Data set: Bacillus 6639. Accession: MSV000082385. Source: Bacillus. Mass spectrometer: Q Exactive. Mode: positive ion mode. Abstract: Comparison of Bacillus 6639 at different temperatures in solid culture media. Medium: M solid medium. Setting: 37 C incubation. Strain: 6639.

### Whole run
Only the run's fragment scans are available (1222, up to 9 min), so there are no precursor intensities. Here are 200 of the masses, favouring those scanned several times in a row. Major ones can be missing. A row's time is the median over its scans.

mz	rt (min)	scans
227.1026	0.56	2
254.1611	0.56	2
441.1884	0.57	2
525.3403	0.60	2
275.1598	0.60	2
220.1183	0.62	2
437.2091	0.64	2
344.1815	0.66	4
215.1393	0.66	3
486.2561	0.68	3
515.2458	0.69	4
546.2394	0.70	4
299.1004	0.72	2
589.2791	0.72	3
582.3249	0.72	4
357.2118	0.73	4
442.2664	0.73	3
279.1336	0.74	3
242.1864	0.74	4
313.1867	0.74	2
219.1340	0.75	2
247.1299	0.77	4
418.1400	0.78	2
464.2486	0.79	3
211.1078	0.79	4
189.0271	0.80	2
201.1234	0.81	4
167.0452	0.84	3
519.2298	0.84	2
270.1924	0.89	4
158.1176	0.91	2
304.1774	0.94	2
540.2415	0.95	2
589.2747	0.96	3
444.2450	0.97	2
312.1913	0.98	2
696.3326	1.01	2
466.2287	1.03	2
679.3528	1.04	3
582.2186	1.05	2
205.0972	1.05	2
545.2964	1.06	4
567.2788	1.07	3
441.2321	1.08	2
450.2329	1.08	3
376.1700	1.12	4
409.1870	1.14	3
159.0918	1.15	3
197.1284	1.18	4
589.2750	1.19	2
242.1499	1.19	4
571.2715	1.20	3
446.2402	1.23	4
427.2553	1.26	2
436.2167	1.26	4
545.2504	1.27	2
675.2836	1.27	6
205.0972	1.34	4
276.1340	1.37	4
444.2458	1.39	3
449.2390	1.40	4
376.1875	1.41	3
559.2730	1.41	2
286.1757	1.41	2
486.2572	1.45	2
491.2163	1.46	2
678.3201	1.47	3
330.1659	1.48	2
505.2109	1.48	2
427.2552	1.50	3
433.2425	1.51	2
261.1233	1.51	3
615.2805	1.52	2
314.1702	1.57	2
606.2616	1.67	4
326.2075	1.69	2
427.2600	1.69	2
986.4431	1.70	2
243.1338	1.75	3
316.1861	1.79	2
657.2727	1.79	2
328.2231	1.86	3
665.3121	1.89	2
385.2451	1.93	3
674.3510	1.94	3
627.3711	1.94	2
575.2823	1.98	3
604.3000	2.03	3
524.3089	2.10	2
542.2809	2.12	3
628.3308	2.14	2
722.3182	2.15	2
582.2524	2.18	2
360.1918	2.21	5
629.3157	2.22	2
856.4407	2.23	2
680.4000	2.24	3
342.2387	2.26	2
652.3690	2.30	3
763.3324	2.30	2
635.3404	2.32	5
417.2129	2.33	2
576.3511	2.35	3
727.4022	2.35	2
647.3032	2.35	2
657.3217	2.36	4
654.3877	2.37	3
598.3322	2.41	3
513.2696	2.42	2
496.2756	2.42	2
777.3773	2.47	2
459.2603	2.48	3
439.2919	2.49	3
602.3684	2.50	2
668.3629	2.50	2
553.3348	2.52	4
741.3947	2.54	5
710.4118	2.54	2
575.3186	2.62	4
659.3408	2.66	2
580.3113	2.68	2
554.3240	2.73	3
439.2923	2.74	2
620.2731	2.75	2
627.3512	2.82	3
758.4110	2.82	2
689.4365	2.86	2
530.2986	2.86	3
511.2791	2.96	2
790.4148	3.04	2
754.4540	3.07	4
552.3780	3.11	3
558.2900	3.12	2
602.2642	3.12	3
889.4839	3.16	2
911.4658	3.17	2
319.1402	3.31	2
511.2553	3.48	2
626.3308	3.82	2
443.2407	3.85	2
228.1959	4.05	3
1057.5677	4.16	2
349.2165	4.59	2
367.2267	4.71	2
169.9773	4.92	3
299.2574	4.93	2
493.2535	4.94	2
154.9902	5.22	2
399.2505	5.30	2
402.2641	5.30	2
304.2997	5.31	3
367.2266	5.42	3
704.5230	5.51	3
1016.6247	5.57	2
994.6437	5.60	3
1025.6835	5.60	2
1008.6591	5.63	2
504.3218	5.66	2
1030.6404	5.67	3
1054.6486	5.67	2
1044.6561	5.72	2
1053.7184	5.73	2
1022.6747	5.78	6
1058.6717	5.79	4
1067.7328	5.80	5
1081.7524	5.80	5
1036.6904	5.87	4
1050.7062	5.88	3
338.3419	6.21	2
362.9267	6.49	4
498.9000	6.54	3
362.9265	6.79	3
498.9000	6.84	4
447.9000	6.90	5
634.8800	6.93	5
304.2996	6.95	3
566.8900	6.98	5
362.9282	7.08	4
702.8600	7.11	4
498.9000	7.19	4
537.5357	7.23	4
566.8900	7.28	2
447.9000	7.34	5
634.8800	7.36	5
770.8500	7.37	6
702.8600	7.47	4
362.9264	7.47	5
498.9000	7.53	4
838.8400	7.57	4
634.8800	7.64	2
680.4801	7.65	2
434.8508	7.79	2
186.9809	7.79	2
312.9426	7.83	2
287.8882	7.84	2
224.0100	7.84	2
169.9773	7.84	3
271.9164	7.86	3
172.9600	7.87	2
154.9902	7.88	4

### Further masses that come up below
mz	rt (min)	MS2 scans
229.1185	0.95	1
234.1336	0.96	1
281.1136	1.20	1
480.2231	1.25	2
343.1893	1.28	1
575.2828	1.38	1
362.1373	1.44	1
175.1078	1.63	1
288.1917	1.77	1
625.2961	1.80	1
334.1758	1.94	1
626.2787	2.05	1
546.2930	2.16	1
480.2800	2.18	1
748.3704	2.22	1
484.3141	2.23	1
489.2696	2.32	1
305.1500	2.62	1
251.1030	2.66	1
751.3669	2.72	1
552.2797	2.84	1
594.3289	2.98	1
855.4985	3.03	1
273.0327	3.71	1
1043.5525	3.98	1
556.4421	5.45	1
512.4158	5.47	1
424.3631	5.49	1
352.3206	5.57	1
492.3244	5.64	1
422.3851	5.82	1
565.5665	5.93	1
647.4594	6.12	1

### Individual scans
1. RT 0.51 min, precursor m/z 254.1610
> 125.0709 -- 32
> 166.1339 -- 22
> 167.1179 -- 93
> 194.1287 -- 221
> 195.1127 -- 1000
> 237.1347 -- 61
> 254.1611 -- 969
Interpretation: [M+H]+ of C11H19N5O2; a weak lead is Verpacamide A, NC(N)=NCCCC1NC(=O)C2CCCN2C1=O or something close to it. Estimated probability 0.60.
Peak formulas, by exact mass:
167.1179 C9H15N2O+
194.1287 C10H16N3O+
195.1127 C10H15N2O2+
237.1347 C11H17N4O2+
254.1611 precursor

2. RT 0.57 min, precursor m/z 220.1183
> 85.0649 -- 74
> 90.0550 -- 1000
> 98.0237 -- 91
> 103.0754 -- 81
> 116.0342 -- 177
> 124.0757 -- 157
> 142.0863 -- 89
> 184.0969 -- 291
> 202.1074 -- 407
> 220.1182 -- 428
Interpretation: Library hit: pantothenic acid; C9H17NO5; [M+H]+; CC(C)(CO)C(O)C(=O)NCCC(=O)O.
Peak formulas, by exact mass:
85.0649 C5H9O+
90.0550 C3H8NO2+
98.0237 C4H4NO2+
103.0754 C5H11O2+ from *C(O)C(C)(C)CO
116.0342 C4H6NO3+ from *C(=O)NCCC(=O)O
124.0757 C7H10NO+
142.0863 C7H12NO2+
184.0969 C9H14NO3+
202.1074 C9H16NO4+
220.1182 precursor

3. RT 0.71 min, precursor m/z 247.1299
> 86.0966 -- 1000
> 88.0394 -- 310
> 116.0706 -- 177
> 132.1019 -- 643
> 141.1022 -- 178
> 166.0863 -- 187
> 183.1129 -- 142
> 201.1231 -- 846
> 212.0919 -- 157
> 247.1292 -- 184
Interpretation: Formula C10H18N2O5, ion [M+H]+. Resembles aspartylleucine (CC(C)CC(NC(=O)C(N)CC(=O)O)C(=O)O) but not peak for peak; possibly an isomer.
Peak formulas, by exact mass:
86.0966 C5H12N+
88.0394 C3H6NO2+
116.0706 C5H10NO2+
132.1019 C6H14NO2+
141.1022 C7H13N2O+
166.0863 C9H12NO2+
183.1129 C9H15N2O2+
201.1231 C9H17N2O3+
212.0919 C10H14NO4+
247.1292 precursor

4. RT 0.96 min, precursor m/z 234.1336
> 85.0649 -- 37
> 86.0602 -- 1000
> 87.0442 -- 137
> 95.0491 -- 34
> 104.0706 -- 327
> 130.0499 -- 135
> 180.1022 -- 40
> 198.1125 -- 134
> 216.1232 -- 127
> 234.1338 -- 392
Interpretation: Putatively Hopantenic acid (C10H19NO5, [M+H]+): CC(C)(CO)C(O)C(=O)NCCCC(=O)O.
Peak formulas, by exact mass:
85.0649 C5H9O+
86.0602 C4H8NO+
87.0442 C4H7O2+ from *CCCC(=O)O
95.0491 C6H7O+
104.0706 C4H10NO2+ from *NCCCC(=O)O
130.0499 C5H8NO3+ from *C(=O)NCCCC(=O)O
180.1022 C10H14NO2+
198.1125 C10H16NO3+
216.1232 C10H18NO4+
234.1338 precursor

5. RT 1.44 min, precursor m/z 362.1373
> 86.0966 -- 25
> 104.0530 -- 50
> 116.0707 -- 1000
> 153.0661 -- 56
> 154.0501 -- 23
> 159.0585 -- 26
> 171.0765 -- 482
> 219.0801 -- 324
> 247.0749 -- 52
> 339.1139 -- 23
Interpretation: [M+H]+ of C14H23N3O6S; a weak lead is Asp-Met-Pro, CSCCC(NC(=O)C(N)CC(=O)O)C(=O)N1CCCC1C(=O)O or something close to it. Estimated probability 0.53.
Peak formulas, by exact mass:
104.0530 C4H10NS+
116.0707 C5H10NO2+
153.0661 C7H9N2O2+
171.0765 C7H11N2O3+
219.0801 C8H15N2O3S+
247.0749 C9H15N2O4S+
Candidates for C14H23N3O6S [M+H]+, with the chance of each:
Asp-Met-Pro, CSCCC(NC(=O)C(N)CC(=O)O)C(=O)N1CCCC1C(=O)O (41%)
Met-Asp-Pro, CSCCC(N)C(=O)NC(CC(=O)O)C(=O)N1CCCC1C(=O)O (4%)
something else (55%)

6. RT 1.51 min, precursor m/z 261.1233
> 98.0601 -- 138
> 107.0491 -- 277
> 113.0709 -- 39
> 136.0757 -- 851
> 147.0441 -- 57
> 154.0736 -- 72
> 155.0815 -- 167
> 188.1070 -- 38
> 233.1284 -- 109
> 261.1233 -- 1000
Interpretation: Neutral formula C14H16N2O3 ([M+H]+); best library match cyclo(tyrosyl-prolyl), SMILES O=C1C(Cc2ccc(O)cc2)N=C(O)C2CCCN12.
Peak formulas, by exact mass:
98.0601 C5H8NO+
107.0491 C7H7O+ hydroxybenzyl
113.0709 C5H9N2O+
136.0757 C8H10NO+ tyrosine immonium
147.0441 C9H7O2+
155.0815 C7H11N2O2+ from *C1N=C(O)C2CCCN2C1=O
188.1070 C12H14NO+
233.1284 C13H17N2O2+
261.1233 precursor

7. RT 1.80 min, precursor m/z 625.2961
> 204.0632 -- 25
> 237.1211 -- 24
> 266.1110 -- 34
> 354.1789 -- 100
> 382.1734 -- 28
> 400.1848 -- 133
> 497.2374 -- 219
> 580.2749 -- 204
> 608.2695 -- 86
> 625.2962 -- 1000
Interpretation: [M+Na]+ of C29H42N6O8; a weak lead is CC(C)C(N)C(=O)N1CCCC1C(=O)NC(Cc1ccc(O)cc1)C(=O)N1CCCC1C(=O)NC(CCC(N)=O)C(=O)O or something close to it. Estimated probability 0.53. Likely class: Polypeptides.
Peak formulas, by exact mass:
204.0632 C9H11NNaO3+
237.1211 C10H18N2NaO3+
266.1110 C10H17N3NaO4+
354.1789 C18H25N3NaO3+
400.1848 C19H27N3NaO5+
497.2374 C24H34N4NaO6+
580.2749 C28H39N5NaO7+
608.2695 C29H39N5NaO8+
625.2962 precursor

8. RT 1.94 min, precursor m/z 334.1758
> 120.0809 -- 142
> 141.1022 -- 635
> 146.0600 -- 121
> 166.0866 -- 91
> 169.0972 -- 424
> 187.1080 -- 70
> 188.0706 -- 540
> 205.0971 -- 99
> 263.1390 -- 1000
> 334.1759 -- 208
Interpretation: [M+H]+ of C17H23N3O4; probably Ala-Pro-Phe, CC(N)C(=O)N1CCCC1C(=O)NC(Cc1ccccc1)C(=O)O or a near isomer. Estimated probability 0.72.
Peak formulas, by exact mass:
120.0809 C8H10N+
141.1022 C7H13N2O+
146.0600 C9H8NO+
166.0866 C9H12NO2+
169.0972 C8H13N2O2+
187.1080 C8H15N2O3+
188.0706 C11H10NO2+
205.0971 C11H13N2O2+
263.1390 C14H19N2O3+
334.1759 precursor

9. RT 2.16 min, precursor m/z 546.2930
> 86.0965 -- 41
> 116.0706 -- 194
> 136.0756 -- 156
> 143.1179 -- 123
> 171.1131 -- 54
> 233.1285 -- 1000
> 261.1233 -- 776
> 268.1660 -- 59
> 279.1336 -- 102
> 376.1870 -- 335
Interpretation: [M+H]+ of C27H39N5O7; a weak lead is CC(N)C(=O)NC(C(=O)N1CCCC1C(=O)NC(Cc1ccc(O)cc1)C(=O)N1CCCC1C(=O)O)C(C)C or something close to it. Estimated probability 0.62.
Peak formulas, by exact mass:
86.0965 C5H12N+
116.0706 C5H10NO2+
136.0756 C8H10NO+
143.1179 C7H15N2O+
171.1131 C8H15N2O2+
233.1285 C13H17N2O2+
261.1233 C14H17N2O3+
268.1660 C13H22N3O3+
279.1336 C14H19N2O4+
376.1870 C19H26N3O5+

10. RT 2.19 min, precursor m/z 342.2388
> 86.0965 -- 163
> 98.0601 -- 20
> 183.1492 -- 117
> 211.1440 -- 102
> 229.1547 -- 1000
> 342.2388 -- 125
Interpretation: Level 2: diprotin A | C17H31N3O4 | [M+H]+ | CCC(C)C(N)C(=O)N1CCCC1C(=O)NC(C(=O)O)C(C)CC A positional isomer or stereoisomer could give the same spectrum.
Peak formulas, by exact mass:
86.0965 C5H12N+
98.0601 C5H8NO+
183.1492 C10H19N2O+
211.1440 C11H19N2O2+
229.1547 C11H21N2O3+
342.2388 precursor

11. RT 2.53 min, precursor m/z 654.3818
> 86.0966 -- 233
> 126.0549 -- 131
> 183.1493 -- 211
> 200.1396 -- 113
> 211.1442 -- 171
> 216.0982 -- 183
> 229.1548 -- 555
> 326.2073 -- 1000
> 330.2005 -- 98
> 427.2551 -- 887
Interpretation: [M+H]+ of C30H51N7O9; a weak lead is CCC(C)C(NC(=O)C(N)CC(N)=O)C(=O)N1CCCC1C(=O)N1CCCC1C(=O)NC(CC(C)C)C(=O)NC(C(=O)O)C(C)O or something close to it. Estimated probability 0.52. Likely class: Polypeptides.
Peak formulas, by exact mass:
86.0966 C5H12N+
126.0549 C6H8NO2+
183.1493 C10H19N2O+
200.1396 C9H18N3O2+
211.1442 C11H19N2O2+
216.0982 C8H14N3O4+
229.1548 C11H21N2O3+
326.2073 C16H28N3O4+
427.2551 C20H35N4O6+
Candidates for C30H51N7O9 [M+H]+, with the chance of each:
CCC(C)C(NC(=O)C(N)CC(N)=O)C(=O)N1CCCC1C(=O)N1CCCC1C(=O)NC(CC(C)C)C(=O)NC(C(=O)O)C(C)O (17%)
CC(C)CC(NC(=O)C1CCCN1C(=O)C1CCCN1C(=O)C(CC(C)C)NC(=O)C(N)CC(N)=O)C(=O)NC(C(=O)O)C(C)O (6%)
something else (77%)

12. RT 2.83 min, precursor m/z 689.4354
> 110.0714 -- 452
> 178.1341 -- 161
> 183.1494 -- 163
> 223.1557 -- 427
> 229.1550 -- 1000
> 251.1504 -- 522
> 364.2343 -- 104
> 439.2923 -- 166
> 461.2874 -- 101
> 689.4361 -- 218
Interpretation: [M+H]+ of C34H56N8O7; a weak lead is CC(C)CC(N)C(=O)NC(Cc1cnc[nH]1)C(=O)NC(CC(C)C)C(=O)N1CCCC1C(=O)NC(CC(C)C)C(=O)N1CCCC1C(=O)O or something close to it. Estimated probability 0.52.
Peak formulas, by exact mass:
110.0714 C5H8N3+
178.1341 C10H16N3+
183.1494 C10H19N2O+
223.1557 C11H19N4O+
229.1550 C11H21N2O3+
251.1504 C12H19N4O2+
461.2874 C23H37N6O4+
689.4361 precursor
Candidates for C34H56N8O7 [M+H]+, with the chance of each:
CC(C)CC(N)C(=O)NC(Cc1cnc[nH]1)C(=O)NC(CC(C)C)C(=O)N1CCCC1C(=O)NC(CC(C)C)C(=O)N1CCCC1C(=O)O (37%)
something else (63%)

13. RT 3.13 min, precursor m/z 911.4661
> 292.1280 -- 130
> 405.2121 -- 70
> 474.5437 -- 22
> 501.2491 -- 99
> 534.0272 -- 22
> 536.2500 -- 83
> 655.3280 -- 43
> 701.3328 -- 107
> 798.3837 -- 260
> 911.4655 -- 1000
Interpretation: [M+Na]+ of C46H64N8O10; a weak lead is CCC(C)C(NC(=O)C1CCCN1C(=O)CNC(=O)C1CCCN1C(=O)C(Cc1ccccc1)NC(=O)C1CCCN1C(=O)C(Cc1ccc(O)cc1)NC(=O)C(N)C(C)C)C(=O)O or something close to it. Estimated probability 0.56.
Peak formulas, by exact mass:
292.1280 C13H15N7Na+
911.4655 precursor

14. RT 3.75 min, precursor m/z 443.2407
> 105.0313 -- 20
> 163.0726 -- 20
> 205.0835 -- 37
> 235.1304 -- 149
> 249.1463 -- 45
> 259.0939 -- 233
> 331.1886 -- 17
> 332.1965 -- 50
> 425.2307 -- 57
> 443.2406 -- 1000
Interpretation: Tentatively the lipid FA 24:6;O4 (C24H36O6, [M+Na]+). Estimated probability 0.61.
Peak formulas, by exact mass:
105.0313 C5H6NaO+
163.0726 C8H12NaO2+
205.0835 C10H14NaO3+
235.1304 C12H20NaO3+
249.1463 C13H22NaO3+
259.0939 C13H16NaO4+
331.1886 C18H28NaO4+
332.1965 C18H29NaO4+•
425.2307 C24H34NaO5+
443.2406 precursor

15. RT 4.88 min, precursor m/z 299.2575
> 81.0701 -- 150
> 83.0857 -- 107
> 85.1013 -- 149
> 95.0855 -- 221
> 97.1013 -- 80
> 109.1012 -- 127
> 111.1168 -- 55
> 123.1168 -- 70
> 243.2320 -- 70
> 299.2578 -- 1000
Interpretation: Tentatively the lipid MG 15:0 (C18H36O4, [M+H-H2O]+). Estimated probability 0.63.
Peak formulas, by exact mass:
81.0701 C6H9+
83.0857 C6H11+
85.1013 C6H13+
95.0855 C7H11+
97.1013 C7H13+
109.1012 C8H13+
111.1168 C8H15+
123.1168 C9H15+
243.2320 C15H31O2+
299.2578 precursor

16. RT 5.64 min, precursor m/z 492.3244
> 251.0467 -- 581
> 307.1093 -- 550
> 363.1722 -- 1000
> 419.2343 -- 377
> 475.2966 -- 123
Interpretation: [M+NH4]+ of C28H43O4P; best candidate, uncertain: bis(2,4-ditert-butylphenyl) hydrogen phosphate, CC(C)(C)c1ccc(OP(=O)(O)Oc2ccc(C(C)(C)C)cc2C(C)(C)C)c(C(C)(C)C)c1. Estimated probability 0.64.
Peak formulas, by exact mass:
251.0467 C12H12O4P+
307.1093 C16H20O4P+
363.1722 C20H28O4P+
419.2343 C24H36O4P+
475.2966 C28H44O4P+
Candidates for C28H43O4P [M+NH4]+, with the chance of each:
bis(2,4-ditert-butylphenyl) hydrogen phosphate, CC(C)(C)c1ccc(OP(=O)(O)Oc2ccc(C(C)(C)C)cc2C(C)(C)C)c(C(C)(C)C)c1 (64%)
bis(2,6-ditert-butylphenyl) hydrogen phosphate, CC(C)(C)c1cccc(C(C)(C)C)c1OP(=O)(O)Oc1c(C(C)(C)C)cccc1C(C)(C)C (4%)
bis(3,5-ditert-butylphenyl) hydrogen phosphate, CC(C)(C)c1cc(OP(=O)(O)Oc2cc(C(C)(C)C)cc(C(C)(C)C)c2)cc(C(C)(C)C)c1 (3%)
something else (29%)

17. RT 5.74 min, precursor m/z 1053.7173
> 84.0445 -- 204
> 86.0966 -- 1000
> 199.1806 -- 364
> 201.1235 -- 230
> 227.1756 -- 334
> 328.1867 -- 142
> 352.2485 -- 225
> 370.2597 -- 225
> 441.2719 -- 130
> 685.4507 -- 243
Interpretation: [M+NH4]+ of C53H93N7O13; a weak lead is CCCCCCCCCCCCC1CC(=O)NC(CCC(=O)O)C(=O)NC(CC(C)C)C(=O)NC(CC(C)C)C(=O)NC(C(C)C)C(=O)NC(CC(=O)O)C(=O)NC(CC(C)C)C(=O)NC(CC(C)C)C(=O)O1 or something close to it. Estimated probability 0.52.
Peak formulas, by exact mass:
84.0445 C4H6NO+
86.0966 C5H12N+
199.1806 C11H23N2O+
201.1235 C9H17N2O3+
227.1756 C12H23N2O2+
328.1867 C15H26N3O5+
352.2485 C20H34NO4+
Candidates for C53H93N7O13 [M+NH4]+, with the chance of each:
CCCCCCCCCCCCC1CC(=O)NC(CCC(=O)O)C(=O)NC(CC(C)C)C(=O)NC(CC(C)C)C(=O)NC(C(C)C)C(=O)NC(CC(=O)O)C(=O)NC(CC(C)C)C(=O)NC(CC(C)C)C(=O)O1 (6%)
Surfactin C, CC(C)CCCCCCCCCC1CC(O)=NC(CCC(=O)O)C(O)=NC(CC(C)C)C(O)=NC(CC(C)C)C(O)=NC(C(C)C)C(O)=NC(CC(=O)O)C(O)=NC(CC(C)C)C(O)=NC(CC(C)C)C(=O)O1 (6%)
something else (88%)

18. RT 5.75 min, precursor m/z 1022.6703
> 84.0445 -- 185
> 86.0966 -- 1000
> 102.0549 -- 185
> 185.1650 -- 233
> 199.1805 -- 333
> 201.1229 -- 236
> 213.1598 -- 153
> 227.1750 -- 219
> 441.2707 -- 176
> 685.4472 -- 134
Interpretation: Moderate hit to Surfactin B, CC(C)CCCCCCCCC1CC(=O)NC(CCC(=O)O)C(=O)NC(CC(C)C)C(=O)NC(CC(C)C)C(=O)NC(C(C)C)C(=O)NC(CC(=O)O)C(=O)NC(CC(C)C)C(=O)NC(CC(C)C)C(=O)O1; C52H91N7O13 as [M+H]+. The formula is firmer than the structure. Branching and double-bond position are not determined by this spectrum.
Peak formulas, by exact mass:
84.0445 C4H6NO+
86.0966 C5H12N+
102.0549 C4H8NO2+
185.1650 C10H21N2O+
199.1805 C11H23N2O+
201.1229 C9H17N2O3+
213.1598 C11H21N2O2+
227.1750 C12H23N2O2+
685.4472 C32H65N2O13+

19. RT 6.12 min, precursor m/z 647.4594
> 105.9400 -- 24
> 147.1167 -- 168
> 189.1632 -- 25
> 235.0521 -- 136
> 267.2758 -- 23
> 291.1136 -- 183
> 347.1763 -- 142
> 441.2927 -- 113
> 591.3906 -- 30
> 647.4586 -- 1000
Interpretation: [M+H]+ of C42H63O3P; best candidate, uncertain: Irgafos 168, CC(C)(C)c1ccc(OP(Oc2ccc(C(C)(C)C)cc2C(C)(C)C)Oc2ccc(C(C)(C)C)cc2C(C)(C)C)c(C(C)(C)C)c1. Estimated probability 0.66.
Peak formulas, by exact mass:
147.1167 C11H15+
189.1632 C14H21+
235.0521 C12H12O3P+
291.1136 C16H20O3P+
347.1763 C20H28O3P+
647.4586 precursor
Candidates for C42H63O3P [M+H]+, with the chance of each:
Irgafos 168, CC(C)(C)c1ccc(OP(Oc2ccc(C(C)(C)C)cc2C(C)(C)C)Oc2ccc(C(C)(C)C)cc2C(C)(C)C)c(C(C)(C)C)c1 (66%)
tris[2-tert-butyl-4-(2-methylpropyl)phenyl] phosphite, CC(C)Cc1ccc(OP(Oc2ccc(CC(C)C)cc2C(C)(C)C)Oc2ccc(CC(C)C)cc2C(C)(C)C)c(C(C)(C)C)c1 (3%)
something else (31%)

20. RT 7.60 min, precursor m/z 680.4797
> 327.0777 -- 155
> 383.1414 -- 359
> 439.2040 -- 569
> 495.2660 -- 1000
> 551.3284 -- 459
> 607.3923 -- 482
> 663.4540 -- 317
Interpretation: [M+NH4]+ of C42H63O4P; best candidate, uncertain: Tris(2,4-di-tert-butylphenyl)phosphate, CC(C)(C)c1ccc(OP(=O)(Oc2ccc(C(C)(C)C)cc2C(C)(C)C)Oc2ccc(C(C)(C)C)cc2C(C)(C)C)c(C(C)(C)C)c1. Estimated probability 0.53. Likely class: Organic phosphoric acids and derivatives.
Peak formulas, by exact mass:
327.0777 C18H16O4P+
383.1414 C22H24O4P+
439.2040 C26H32O4P+
495.2660 C30H40O4P+
551.3284 C34H48O4P+
607.3923 C38H56O4P+
663.4540 C42H64O4P+
Candidates for C42H63O4P [M+NH4]+, with the chance of each:
Tris(2,4-di-tert-butylphenyl)phosphate, CC(C)(C)c1ccc(OP(=O)(Oc2ccc(C(C)(C)C)cc2C(C)(C)C)Oc2ccc(C(C)(C)C)cc2C(C)(C)C)c(C(C)(C)C)c1 (53%)
something else (47%)

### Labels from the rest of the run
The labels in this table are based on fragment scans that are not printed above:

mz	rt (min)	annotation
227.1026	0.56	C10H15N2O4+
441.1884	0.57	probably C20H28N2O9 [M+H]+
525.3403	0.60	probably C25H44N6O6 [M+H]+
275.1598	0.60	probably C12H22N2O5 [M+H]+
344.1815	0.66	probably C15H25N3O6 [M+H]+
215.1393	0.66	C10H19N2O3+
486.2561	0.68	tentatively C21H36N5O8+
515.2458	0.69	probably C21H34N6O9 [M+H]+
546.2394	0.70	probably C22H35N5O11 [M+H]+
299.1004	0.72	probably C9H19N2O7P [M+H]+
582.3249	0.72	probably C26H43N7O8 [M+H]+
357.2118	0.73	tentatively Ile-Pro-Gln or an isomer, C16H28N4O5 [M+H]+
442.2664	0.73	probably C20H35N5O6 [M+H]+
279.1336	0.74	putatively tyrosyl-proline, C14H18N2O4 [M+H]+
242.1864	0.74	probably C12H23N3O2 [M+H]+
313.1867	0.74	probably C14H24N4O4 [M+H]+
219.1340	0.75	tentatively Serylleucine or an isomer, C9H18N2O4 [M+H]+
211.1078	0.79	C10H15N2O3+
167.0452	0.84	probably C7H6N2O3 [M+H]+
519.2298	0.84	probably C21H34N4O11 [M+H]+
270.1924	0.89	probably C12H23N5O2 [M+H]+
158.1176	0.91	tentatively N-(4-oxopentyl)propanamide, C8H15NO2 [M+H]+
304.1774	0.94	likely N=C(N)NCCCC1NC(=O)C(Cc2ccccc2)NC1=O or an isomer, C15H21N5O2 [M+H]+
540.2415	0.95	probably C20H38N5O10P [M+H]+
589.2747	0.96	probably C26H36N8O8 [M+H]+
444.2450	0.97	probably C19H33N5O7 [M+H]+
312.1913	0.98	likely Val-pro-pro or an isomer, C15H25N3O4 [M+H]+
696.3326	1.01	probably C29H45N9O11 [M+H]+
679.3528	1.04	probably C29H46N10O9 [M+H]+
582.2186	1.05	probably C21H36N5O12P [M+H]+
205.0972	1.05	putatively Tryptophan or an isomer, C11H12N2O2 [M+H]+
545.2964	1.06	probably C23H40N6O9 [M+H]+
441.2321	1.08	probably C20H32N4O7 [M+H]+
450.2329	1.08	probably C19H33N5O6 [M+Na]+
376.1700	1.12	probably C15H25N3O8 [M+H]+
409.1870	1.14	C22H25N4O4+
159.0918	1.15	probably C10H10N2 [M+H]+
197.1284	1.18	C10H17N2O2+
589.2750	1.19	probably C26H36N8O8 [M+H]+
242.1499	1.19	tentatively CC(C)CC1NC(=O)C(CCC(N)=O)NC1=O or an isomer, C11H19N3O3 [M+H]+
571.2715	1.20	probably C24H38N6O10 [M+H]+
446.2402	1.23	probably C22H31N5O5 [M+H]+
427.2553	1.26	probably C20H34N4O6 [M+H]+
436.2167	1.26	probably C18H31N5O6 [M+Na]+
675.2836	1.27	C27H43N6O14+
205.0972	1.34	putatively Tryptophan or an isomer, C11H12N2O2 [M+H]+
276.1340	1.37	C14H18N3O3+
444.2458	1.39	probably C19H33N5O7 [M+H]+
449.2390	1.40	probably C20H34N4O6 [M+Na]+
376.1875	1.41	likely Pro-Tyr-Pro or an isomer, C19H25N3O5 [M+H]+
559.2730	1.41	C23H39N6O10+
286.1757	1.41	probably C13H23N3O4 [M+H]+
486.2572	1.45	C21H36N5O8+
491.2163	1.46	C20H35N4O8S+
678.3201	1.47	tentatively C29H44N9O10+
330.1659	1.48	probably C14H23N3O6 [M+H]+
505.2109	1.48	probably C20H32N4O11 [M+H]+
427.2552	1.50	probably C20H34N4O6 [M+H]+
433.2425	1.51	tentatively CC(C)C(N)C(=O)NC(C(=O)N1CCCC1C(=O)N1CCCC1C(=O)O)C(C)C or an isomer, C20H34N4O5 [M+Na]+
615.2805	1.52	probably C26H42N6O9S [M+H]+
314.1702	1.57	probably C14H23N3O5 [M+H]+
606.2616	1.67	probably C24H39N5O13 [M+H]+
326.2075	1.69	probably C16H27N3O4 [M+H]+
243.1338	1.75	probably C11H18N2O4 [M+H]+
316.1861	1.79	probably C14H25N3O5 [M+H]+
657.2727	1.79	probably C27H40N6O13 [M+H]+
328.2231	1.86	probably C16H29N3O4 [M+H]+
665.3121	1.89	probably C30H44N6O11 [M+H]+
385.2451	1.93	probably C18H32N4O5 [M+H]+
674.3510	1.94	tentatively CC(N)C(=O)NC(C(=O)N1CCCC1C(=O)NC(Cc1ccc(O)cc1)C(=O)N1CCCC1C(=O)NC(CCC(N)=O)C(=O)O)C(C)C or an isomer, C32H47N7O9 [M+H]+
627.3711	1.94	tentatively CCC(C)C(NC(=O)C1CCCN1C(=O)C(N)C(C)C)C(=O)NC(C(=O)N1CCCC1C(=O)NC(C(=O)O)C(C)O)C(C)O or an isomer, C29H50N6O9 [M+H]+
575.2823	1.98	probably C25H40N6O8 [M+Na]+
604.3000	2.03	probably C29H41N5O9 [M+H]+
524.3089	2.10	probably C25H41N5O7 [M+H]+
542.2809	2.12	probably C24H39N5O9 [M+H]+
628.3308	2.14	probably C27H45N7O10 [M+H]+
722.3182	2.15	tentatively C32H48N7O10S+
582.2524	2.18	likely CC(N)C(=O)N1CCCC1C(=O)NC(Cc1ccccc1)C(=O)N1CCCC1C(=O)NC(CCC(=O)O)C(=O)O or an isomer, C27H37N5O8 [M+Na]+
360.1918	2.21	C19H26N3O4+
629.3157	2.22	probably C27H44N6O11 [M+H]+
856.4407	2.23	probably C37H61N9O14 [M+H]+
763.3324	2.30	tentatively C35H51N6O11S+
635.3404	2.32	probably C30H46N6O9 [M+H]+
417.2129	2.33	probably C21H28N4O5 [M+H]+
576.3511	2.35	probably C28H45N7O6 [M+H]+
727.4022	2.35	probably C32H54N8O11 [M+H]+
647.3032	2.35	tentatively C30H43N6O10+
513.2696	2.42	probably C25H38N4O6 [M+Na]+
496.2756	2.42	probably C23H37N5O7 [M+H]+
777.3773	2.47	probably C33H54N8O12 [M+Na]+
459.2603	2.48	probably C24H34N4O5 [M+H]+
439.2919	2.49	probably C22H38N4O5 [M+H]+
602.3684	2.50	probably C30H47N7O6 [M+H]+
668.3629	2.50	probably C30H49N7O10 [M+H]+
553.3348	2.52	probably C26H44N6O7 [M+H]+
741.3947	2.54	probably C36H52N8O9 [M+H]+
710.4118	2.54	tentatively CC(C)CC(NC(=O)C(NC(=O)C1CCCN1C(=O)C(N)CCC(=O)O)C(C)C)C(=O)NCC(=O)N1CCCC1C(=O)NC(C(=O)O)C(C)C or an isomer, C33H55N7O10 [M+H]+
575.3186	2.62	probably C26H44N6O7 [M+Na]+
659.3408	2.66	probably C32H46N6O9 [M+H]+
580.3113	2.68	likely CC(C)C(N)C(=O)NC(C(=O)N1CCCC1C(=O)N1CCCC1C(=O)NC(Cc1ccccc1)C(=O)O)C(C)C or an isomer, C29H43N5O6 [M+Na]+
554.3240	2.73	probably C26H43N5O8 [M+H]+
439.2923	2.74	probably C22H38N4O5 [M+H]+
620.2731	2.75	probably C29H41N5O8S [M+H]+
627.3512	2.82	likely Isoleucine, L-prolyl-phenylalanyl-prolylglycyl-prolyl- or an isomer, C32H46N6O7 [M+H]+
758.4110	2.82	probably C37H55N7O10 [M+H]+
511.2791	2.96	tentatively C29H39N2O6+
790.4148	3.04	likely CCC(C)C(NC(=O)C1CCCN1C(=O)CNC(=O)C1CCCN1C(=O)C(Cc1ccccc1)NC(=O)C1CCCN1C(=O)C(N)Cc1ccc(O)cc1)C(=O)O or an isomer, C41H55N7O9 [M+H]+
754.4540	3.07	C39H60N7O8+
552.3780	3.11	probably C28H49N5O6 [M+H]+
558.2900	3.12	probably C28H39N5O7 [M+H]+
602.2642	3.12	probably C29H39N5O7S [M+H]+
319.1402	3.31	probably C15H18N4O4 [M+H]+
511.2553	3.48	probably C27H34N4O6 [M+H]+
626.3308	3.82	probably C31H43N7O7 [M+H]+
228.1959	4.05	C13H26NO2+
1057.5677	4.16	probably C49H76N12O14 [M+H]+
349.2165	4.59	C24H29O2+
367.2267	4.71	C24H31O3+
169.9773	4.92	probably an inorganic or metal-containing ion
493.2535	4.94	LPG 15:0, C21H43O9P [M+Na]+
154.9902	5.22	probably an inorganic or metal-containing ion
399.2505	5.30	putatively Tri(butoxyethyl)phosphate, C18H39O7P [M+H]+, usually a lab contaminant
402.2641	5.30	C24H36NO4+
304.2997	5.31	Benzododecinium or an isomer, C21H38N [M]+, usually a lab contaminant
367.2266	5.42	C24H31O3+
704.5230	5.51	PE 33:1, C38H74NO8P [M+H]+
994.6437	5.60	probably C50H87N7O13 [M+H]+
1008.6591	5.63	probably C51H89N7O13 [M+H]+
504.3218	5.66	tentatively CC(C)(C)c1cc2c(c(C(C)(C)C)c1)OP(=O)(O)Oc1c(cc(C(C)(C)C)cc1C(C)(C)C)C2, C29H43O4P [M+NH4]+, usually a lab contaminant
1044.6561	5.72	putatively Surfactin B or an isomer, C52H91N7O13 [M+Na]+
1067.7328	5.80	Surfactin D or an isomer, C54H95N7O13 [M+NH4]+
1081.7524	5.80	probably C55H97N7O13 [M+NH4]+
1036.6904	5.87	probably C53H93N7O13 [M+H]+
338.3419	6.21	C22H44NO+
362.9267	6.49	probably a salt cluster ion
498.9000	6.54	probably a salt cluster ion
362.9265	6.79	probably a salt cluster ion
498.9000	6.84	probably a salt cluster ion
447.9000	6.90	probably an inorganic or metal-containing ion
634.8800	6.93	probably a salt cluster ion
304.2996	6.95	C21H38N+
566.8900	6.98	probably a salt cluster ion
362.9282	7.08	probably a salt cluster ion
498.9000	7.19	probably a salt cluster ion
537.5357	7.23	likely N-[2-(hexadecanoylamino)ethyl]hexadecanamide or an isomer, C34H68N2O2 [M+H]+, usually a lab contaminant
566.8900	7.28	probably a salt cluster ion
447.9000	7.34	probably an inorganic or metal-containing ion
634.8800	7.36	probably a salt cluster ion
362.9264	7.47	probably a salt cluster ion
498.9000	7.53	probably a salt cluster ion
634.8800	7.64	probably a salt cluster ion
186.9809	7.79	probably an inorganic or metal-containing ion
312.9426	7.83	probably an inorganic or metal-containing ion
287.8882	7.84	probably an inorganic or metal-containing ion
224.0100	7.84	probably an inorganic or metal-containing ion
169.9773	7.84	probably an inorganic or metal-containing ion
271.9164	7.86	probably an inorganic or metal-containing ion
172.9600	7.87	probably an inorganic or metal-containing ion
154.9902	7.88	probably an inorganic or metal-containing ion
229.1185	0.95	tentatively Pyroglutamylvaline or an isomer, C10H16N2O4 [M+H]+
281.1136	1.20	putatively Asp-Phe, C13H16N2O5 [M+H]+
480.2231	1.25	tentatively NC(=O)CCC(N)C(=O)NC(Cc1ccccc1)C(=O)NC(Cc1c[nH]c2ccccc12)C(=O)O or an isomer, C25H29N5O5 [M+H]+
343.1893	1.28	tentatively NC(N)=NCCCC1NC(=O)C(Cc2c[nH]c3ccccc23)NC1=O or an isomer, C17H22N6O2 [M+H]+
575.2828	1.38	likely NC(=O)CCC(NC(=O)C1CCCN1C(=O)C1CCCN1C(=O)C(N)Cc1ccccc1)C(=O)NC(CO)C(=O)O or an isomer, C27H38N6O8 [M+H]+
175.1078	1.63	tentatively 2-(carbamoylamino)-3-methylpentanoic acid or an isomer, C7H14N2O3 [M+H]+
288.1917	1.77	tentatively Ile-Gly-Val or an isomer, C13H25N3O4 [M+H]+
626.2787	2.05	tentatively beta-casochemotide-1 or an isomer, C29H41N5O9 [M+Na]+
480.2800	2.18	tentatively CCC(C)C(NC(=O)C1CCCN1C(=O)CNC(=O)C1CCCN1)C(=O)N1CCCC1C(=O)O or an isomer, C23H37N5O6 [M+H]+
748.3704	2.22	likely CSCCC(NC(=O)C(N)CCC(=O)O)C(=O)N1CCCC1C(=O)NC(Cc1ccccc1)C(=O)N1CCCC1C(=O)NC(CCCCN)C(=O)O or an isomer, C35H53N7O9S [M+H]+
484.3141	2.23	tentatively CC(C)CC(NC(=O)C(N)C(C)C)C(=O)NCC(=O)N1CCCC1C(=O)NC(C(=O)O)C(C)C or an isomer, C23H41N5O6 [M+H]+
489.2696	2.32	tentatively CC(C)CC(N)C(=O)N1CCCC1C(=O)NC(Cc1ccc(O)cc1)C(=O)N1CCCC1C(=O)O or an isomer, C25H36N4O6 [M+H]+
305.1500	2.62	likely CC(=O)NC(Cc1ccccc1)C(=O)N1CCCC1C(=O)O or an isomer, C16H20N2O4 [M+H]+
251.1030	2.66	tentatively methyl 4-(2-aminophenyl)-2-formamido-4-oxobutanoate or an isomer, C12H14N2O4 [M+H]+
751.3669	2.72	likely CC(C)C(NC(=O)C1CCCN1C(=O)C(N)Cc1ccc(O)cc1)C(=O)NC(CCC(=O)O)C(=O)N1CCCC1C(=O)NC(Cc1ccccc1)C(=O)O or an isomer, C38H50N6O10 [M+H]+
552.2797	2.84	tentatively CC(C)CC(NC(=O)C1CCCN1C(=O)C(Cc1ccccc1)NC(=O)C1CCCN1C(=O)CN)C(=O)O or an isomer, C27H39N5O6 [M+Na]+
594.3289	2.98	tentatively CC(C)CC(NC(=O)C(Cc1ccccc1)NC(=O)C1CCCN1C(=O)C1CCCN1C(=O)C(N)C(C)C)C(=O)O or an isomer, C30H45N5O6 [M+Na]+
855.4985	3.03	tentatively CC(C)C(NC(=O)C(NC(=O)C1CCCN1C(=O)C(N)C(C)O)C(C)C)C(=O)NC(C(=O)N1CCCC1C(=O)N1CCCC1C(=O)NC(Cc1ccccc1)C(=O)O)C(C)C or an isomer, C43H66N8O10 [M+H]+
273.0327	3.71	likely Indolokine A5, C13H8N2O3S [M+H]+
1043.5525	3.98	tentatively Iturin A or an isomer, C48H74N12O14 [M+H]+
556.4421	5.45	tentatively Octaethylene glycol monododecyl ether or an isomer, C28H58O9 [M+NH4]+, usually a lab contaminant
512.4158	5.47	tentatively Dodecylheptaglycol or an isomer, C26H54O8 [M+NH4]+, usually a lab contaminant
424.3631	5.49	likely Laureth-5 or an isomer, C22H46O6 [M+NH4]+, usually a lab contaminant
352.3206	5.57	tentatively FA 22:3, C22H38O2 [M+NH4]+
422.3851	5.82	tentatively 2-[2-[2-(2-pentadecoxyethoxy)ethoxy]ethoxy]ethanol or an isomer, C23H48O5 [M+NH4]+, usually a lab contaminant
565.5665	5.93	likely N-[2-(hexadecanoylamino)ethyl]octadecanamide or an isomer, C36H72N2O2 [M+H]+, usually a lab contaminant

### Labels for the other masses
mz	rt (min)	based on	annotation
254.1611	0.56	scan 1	tentatively Verpacamide A or an isomer, C11H19N5O2 [M+H]+
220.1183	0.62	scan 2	putatively pantothenic acid, C9H17NO5 [M+H]+
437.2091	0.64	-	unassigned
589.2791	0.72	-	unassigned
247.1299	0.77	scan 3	tentatively aspartylleucine or an isomer, C10H18N2O5 [M+H]+
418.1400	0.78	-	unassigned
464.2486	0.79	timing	probably [M+Na]+ of the molecule that gives 442.2664 (C20H35N5O6)
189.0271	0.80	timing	probably [M+Na]+ of the molecule that gives 167.0452 (C7H6N2O3)
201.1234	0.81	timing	probably [M+H-H2O]+ of the molecule that gives 219.1340 (tentatively Serylleucine or an isomer)
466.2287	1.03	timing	probably [M+Na]+ of the molecule that gives 444.2450 (C19H33N5O7)
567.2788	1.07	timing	probably [M+Na]+ of the molecule that gives 545.2964 (C23H40N6O9)
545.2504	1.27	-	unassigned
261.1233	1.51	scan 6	putatively cyclo(tyrosyl-prolyl), C14H16N2O3 [M+H]+
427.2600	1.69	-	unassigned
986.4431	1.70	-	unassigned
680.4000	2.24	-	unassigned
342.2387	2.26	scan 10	putatively diprotin A or an isomer, C17H31N3O4 [M+H]+
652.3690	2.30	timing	probably [M+NH4]+ of the molecule that gives 635.3404 (C30H46N6O9)
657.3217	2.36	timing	probably [M+Na]+ of the molecule that gives 635.3404 (C30H46N6O9)
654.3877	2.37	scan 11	tentatively CCC(C)C(NC(=O)C(N)CC(N)=O)C(=O)N1CCCC1C(=O)N1CCCC1C(=O)NC(CC(C)C)C(=O)NC(C(=O)O)C(C)O or an isomer, C30H51N7O9 [M+H]+
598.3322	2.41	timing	probably [M+Na]+ of the molecule that gives 576.3511 (C28H45N7O6)
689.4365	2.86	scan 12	tentatively CC(C)CC(N)C(=O)NC(Cc1cnc[nH]1)C(=O)NC(CC(C)C)C(=O)N1CCCC1C(=O)NC(CC(C)C)C(=O)N1CCCC1C(=O)O or an isomer, C34H56N8O7 [M+H]+
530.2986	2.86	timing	probably [M+H]+ of the molecule that gives 552.2797 (C27H39N5O6)
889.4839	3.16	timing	probably [M+H]+ of the molecule that gives 911.4658 (C46H64N8O10)
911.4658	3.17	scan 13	tentatively CCC(C)C(NC(=O)C1CCCN1C(=O)CNC(=O)C1CCCN1C(=O)C(Cc1ccccc1)NC(=O)C1CCCN1C(=O)C(Cc1ccc(O)cc1)NC(=O)C(N)C(C)C)C(=O)O or an isomer, C46H64N8O10 [M+Na]+
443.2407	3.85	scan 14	tentatively FA 24:6;O4, C24H36O6 [M+Na]+
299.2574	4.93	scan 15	tentatively MG 15:0, C18H36O4 [M+H-H2O]+
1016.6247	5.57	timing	probably [M+Na]+ of the molecule that gives 994.6437 (C50H87N7O13)
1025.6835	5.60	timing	probably [M+NH4]+ of the molecule that gives 1008.6591 (C51H89N7O13)
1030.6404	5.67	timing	probably [M+Na]+ of the molecule that gives 1008.6591 (C51H89N7O13)
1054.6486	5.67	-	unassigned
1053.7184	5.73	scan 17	tentatively CCCCCCCCCCCCC1CC(=O)NC(CCC(=O)O)C(=O)NC(CC(C)C)C(=O)NC(CC(C)C)C(=O)NC(C(C)C)C(=O)NC(CC(=O)O)C(=O)NC(CC(C)C)C(=O)NC(CC(C)C)C(=O)O1 or an isomer, C53H93N7O13 [M+NH4]+
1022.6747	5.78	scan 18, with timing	probably [M+H]+ of the molecule that gives 1044.6561 (putatively Surfactin B or an isomer)
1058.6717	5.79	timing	probably [M+Na]+ of the molecule that gives 1053.7184 (C53H93N7O13)
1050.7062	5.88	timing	probably [M+H]+ of the molecule that gives 1067.7328 (Surfactin D or an isomer)
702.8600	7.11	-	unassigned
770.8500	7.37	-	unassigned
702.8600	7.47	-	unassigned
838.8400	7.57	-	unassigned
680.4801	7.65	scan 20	tentatively Tris(2,4-di-tert-butylphenyl)phosphate, C42H63O4P [M+NH4]+, usually a lab contaminant
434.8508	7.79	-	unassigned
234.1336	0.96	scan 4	putatively Hopantenic acid, C10H19NO5 [M+H]+
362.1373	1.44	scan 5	tentatively Asp-Met-Pro or an isomer, C14H23N3O6S [M+H]+
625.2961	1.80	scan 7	tentatively CC(C)C(N)C(=O)N1CCCC1C(=O)NC(Cc1ccc(O)cc1)C(=O)N1CCCC1C(=O)NC(CCC(N)=O)C(=O)O or an isomer, C29H42N6O8 [M+Na]+
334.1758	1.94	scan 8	likely Ala-Pro-Phe or an isomer, C17H23N3O4 [M+H]+
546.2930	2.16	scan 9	tentatively CC(N)C(=O)NC(C(=O)N1CCCC1C(=O)NC(Cc1ccc(O)cc1)C(=O)N1CCCC1C(=O)O)C(C)C or an isomer, C27H39N5O7 [M+H]+
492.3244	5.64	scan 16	tentatively bis(2,4-ditert-butylphenyl) hydrogen phosphate, C28H43O4P [M+NH4]+, usually a lab contaminant
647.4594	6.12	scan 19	tentatively Irgafos 168, C42H63O3P [M+H]+, usually a lab contaminant

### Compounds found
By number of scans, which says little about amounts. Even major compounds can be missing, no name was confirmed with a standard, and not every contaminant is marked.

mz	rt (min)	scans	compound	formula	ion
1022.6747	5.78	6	putatively Surfactin B or an isomer	C52H91N7O13	probably [M+H]+
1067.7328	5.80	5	Surfactin D or an isomer	C54H95N7O13	[M+NH4]+
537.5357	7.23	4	likely N-[2-(hexadecanoylamino)ethyl]hexadecanamide or an isomer, usually a lab contaminant	C34H68N2O2	[M+H]+
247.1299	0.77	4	tentatively aspartylleucine or an isomer	C10H18N2O5	[M+H]+
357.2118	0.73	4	tentatively Ile-Pro-Gln or an isomer	C16H28N4O5	[M+H]+
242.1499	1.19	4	tentatively CC(C)CC1NC(=O)C(CCC(N)=O)NC1=O or an isomer	C11H19N3O3	[M+H]+
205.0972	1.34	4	putatively Tryptophan or an isomer	C11H12N2O2	[M+H]+
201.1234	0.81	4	tentatively Serylleucine or an isomer	C9H18N2O4	probably [M+H-H2O]+
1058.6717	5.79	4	tentatively CCCCCCCCCCCCC1CC(=O)NC(CCC(=O)O)C(=O)NC(CC(C)C)C(=O)NC(CC(C)C)C(=O)NC(C(C)C)C(=O)NC(CC(=O)O)C(=O)NC(CC(C)C)C(=O)NC(CC(C)C)C(=O)O1 or an isomer	C53H93N7O13	probably [M+Na]+
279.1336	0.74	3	putatively tyrosyl-proline	C14H18N2O4	[M+H]+
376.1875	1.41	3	likely Pro-Tyr-Pro or an isomer	C19H25N3O5	[M+H]+
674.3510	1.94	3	tentatively CC(N)C(=O)NC(C(=O)N1CCCC1C(=O)NC(Cc1ccc(O)cc1)C(=O)N1CCCC1C(=O)NC(CCC(N)=O)C(=O)O)C(C)C or an isomer	C32H47N7O9	[M+H]+
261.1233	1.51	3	putatively cyclo(tyrosyl-prolyl)	C14H16N2O3	[M+H]+
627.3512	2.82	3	likely Isoleucine, L-prolyl-phenylalanyl-prolylglycyl-prolyl- or an isomer	C32H46N6O7	[M+H]+
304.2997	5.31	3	Benzododecinium or an isomer, usually a lab contaminant	C21H38N	[M]+
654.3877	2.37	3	tentatively CCC(C)C(NC(=O)C(N)CC(N)=O)C(=O)N1CCCC1C(=O)N1CCCC1C(=O)NC(CC(C)C)C(=O)NC(C(=O)O)C(C)O or an isomer	C30H51N7O9	[M+H]+
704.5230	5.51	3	PE 33:1	C38H74NO8P	[M+H]+
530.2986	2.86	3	tentatively CC(C)CC(NC(=O)C1CCCN1C(=O)C(Cc1ccccc1)NC(=O)C1CCCN1C(=O)CN)C(=O)O or an isomer	C27H39N5O6	probably [M+H]+
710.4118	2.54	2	tentatively CC(C)CC(NC(=O)C(NC(=O)C1CCCN1C(=O)C(N)CCC(=O)O)C(C)C)C(=O)NCC(=O)N1CCCC1C(=O)NC(C(=O)O)C(C)C or an isomer	C33H55N7O10	[M+H]+
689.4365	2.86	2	tentatively CC(C)CC(N)C(=O)NC(Cc1cnc[nH]1)C(=O)NC(CC(C)C)C(=O)N1CCCC1C(=O)NC(CC(C)C)C(=O)N1CCCC1C(=O)O or an isomer	C34H56N8O7	[M+H]+
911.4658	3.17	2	tentatively CCC(C)C(NC(=O)C1CCCN1C(=O)CNC(=O)C1CCCN1C(=O)C(Cc1ccccc1)NC(=O)C1CCCN1C(=O)C(Cc1ccc(O)cc1)NC(=O)C(N)C(C)C)C(=O)O or an isomer	C46H64N8O10	[M+Na]+
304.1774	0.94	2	likely N=C(N)NCCCC1NC(=O)C(Cc2ccccc2)NC1=O or an isomer	C15H21N5O2	[M+H]+
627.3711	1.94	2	tentatively CCC(C)C(NC(=O)C1CCCN1C(=O)C(N)C(C)C)C(=O)NC(C(=O)N1CCCC1C(=O)NC(C(=O)O)C(C)O)C(C)O or an isomer	C29H50N6O9	[M+H]+
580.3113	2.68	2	likely CC(C)C(N)C(=O)NC(C(=O)N1CCCC1C(=O)N1CCCC1C(=O)NC(Cc1ccccc1)C(=O)O)C(C)C or an isomer	C29H43N5O6	[M+Na]+
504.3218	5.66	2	tentatively CC(C)(C)c1cc2c(c(C(C)(C)C)c1)OP(=O)(O)Oc1c(cc(C(C)(C)C)cc1C(C)(C)C)C2, usually a lab contaminant	C29H43O4P	[M+NH4]+
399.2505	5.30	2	putatively Tri(butoxyethyl)phosphate, usually a lab contaminant	C18H39O7P	[M+H]+
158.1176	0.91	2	tentatively N-(4-oxopentyl)propanamide	C8H15NO2	[M+H]+
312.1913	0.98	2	likely Val-pro-pro or an isomer	C15H25N3O4	[M+H]+
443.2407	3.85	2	tentatively FA 24:6;O4	C24H36O6	[M+Na]+
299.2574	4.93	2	tentatively MG 15:0	C18H36O4	[M+H-H2O]+
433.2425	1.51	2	tentatively CC(C)C(N)C(=O)NC(C(=O)N1CCCC1C(=O)N1CCCC1C(=O)O)C(C)C or an isomer	C20H34N4O5	[M+Na]+
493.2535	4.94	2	LPG 15:0	C21H43O9P	[M+Na]+
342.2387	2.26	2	putatively diprotin A or an isomer	C17H31N3O4	[M+H]+
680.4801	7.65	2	tentatively Tris(2,4-di-tert-butylphenyl)phosphate, usually a lab contaminant	C42H63O4P	[M+NH4]+
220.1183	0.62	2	putatively pantothenic acid	C9H17NO5	[M+H]+
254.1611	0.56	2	tentatively Verpacamide A or an isomer	C11H19N5O2	[M+H]+
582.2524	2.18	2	likely CC(N)C(=O)N1CCCC1C(=O)NC(Cc1ccccc1)C(=O)N1CCCC1C(=O)NC(CCC(=O)O)C(=O)O or an isomer	C27H37N5O8	[M+Na]+
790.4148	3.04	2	likely CCC(C)C(NC(=O)C1CCCN1C(=O)CNC(=O)C1CCCN1C(=O)C(Cc1ccccc1)NC(=O)C1CCCN1C(=O)C(N)Cc1ccc(O)cc1)C(=O)O or an isomer	C41H55N7O9	[M+H]+
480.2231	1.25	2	tentatively NC(=O)CCC(N)C(=O)NC(Cc1ccccc1)C(=O)NC(Cc1c[nH]c2ccccc12)C(=O)O or an isomer	C25H29N5O5	[M+H]+
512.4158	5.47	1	tentatively Dodecylheptaglycol or an isomer, usually a lab contaminant	C26H54O8	[M+NH4]+
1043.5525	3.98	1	tentatively Iturin A or an isomer	C48H74N12O14	[M+H]+
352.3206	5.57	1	tentatively FA 22:3	C22H38O2	[M+NH4]+
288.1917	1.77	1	tentatively Ile-Gly-Val or an isomer	C13H25N3O4	[M+H]+
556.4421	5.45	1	tentatively Octaethylene glycol monododecyl ether or an isomer, usually a lab contaminant	C28H58O9	[M+NH4]+
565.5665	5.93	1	likely N-[2-(hexadecanoylamino)ethyl]octadecanamide or an isomer, usually a lab contaminant	C36H72N2O2	[M+H]+
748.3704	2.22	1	likely CSCCC(NC(=O)C(N)CCC(=O)O)C(=O)N1CCCC1C(=O)NC(Cc1ccccc1)C(=O)N1CCCC1C(=O)NC(CCCCN)C(=O)O or an isomer	C35H53N7O9S	[M+H]+
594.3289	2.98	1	tentatively CC(C)CC(NC(=O)C(Cc1ccccc1)NC(=O)C1CCCN1C(=O)C1CCCN1C(=O)C(N)C(C)C)C(=O)O or an isomer	C30H45N5O6	[M+Na]+
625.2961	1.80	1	tentatively CC(C)C(N)C(=O)N1CCCC1C(=O)NC(Cc1ccc(O)cc1)C(=O)N1CCCC1C(=O)NC(CCC(N)=O)C(=O)O or an isomer	C29H42N6O8	[M+Na]+
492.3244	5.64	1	tentatively bis(2,4-ditert-butylphenyl) hydrogen phosphate, usually a lab contaminant	C28H43O4P	[M+NH4]+
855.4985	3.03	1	tentatively CC(C)C(NC(=O)C(NC(=O)C1CCCN1C(=O)C(N)C(C)O)C(C)C)C(=O)NC(C(=O)N1CCCC1C(=O)N1CCCC1C(=O)NC(Cc1ccccc1)C(=O)O)C(C)C or an isomer	C43H66N8O10	[M+H]+
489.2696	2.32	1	tentatively CC(C)CC(N)C(=O)N1CCCC1C(=O)NC(Cc1ccc(O)cc1)C(=O)N1CCCC1C(=O)O or an isomer	C25H36N4O6	[M+H]+
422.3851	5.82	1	tentatively 2-[2-[2-(2-pentadecoxyethoxy)ethoxy]ethoxy]ethanol or an isomer, usually a lab contaminant	C23H48O5	[M+NH4]+
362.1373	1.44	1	tentatively Asp-Met-Pro or an isomer	C14H23N3O6S	[M+H]+
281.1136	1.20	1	putatively Asp-Phe	C13H16N2O5	[M+H]+
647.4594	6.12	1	tentatively Irgafos 168, usually a lab contaminant	C42H63O3P	[M+H]+
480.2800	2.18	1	tentatively CCC(C)C(NC(=O)C1CCCN1C(=O)CNC(=O)C1CCCN1)C(=O)N1CCCC1C(=O)O or an isomer	C23H37N5O6	[M+H]+
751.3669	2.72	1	likely CC(C)C(NC(=O)C1CCCN1C(=O)C(N)Cc1ccc(O)cc1)C(=O)NC(CCC(=O)O)C(=O)N1CCCC1C(=O)NC(Cc1ccccc1)C(=O)O or an isomer	C38H50N6O10	[M+H]+
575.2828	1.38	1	likely NC(=O)CCC(NC(=O)C1CCCN1C(=O)C1CCCN1C(=O)C(N)Cc1ccccc1)C(=O)NC(CO)C(=O)O or an isomer	C27H38N6O8	[M+H]+
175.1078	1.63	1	tentatively 2-(carbamoylamino)-3-methylpentanoic acid or an isomer	C7H14N2O3	[M+H]+
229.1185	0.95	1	tentatively Pyroglutamylvaline or an isomer	C10H16N2O4	[M+H]+
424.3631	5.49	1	likely Laureth-5 or an isomer, usually a lab contaminant	C22H46O6	[M+NH4]+
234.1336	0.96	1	putatively Hopantenic acid	C10H19NO5	[M+H]+
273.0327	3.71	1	likely Indolokine A5	C13H8N2O3S	[M+H]+
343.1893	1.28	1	tentatively NC(N)=NCCCC1NC(=O)C(Cc2c[nH]c3ccccc23)NC1=O or an isomer	C17H22N6O2	[M+H]+
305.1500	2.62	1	likely CC(=O)NC(Cc1ccccc1)C(=O)N1CCCC1C(=O)O or an isomer	C16H20N2O4	[M+H]+
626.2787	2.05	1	tentatively beta-casochemotide-1 or an isomer	C29H41N5O9	[M+Na]+
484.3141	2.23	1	tentatively CC(C)CC(NC(=O)C(N)C(C)C)C(=O)NCC(=O)N1CCCC1C(=O)NC(C(=O)O)C(C)C or an isomer	C23H41N5O6	[M+H]+
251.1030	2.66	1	tentatively methyl 4-(2-aminophenyl)-2-formamido-4-oxobutanoate or an isomer	C12H14N2O4	[M+H]+
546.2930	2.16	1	tentatively CC(N)C(=O)NC(C(=O)N1CCCC1C(=O)NC(Cc1ccc(O)cc1)C(=O)N1CCCC1C(=O)O)C(C)C or an isomer	C27H39N5O7	[M+H]+
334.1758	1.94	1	likely Ala-Pro-Phe or an isomer	C17H23N3O4	[M+H]+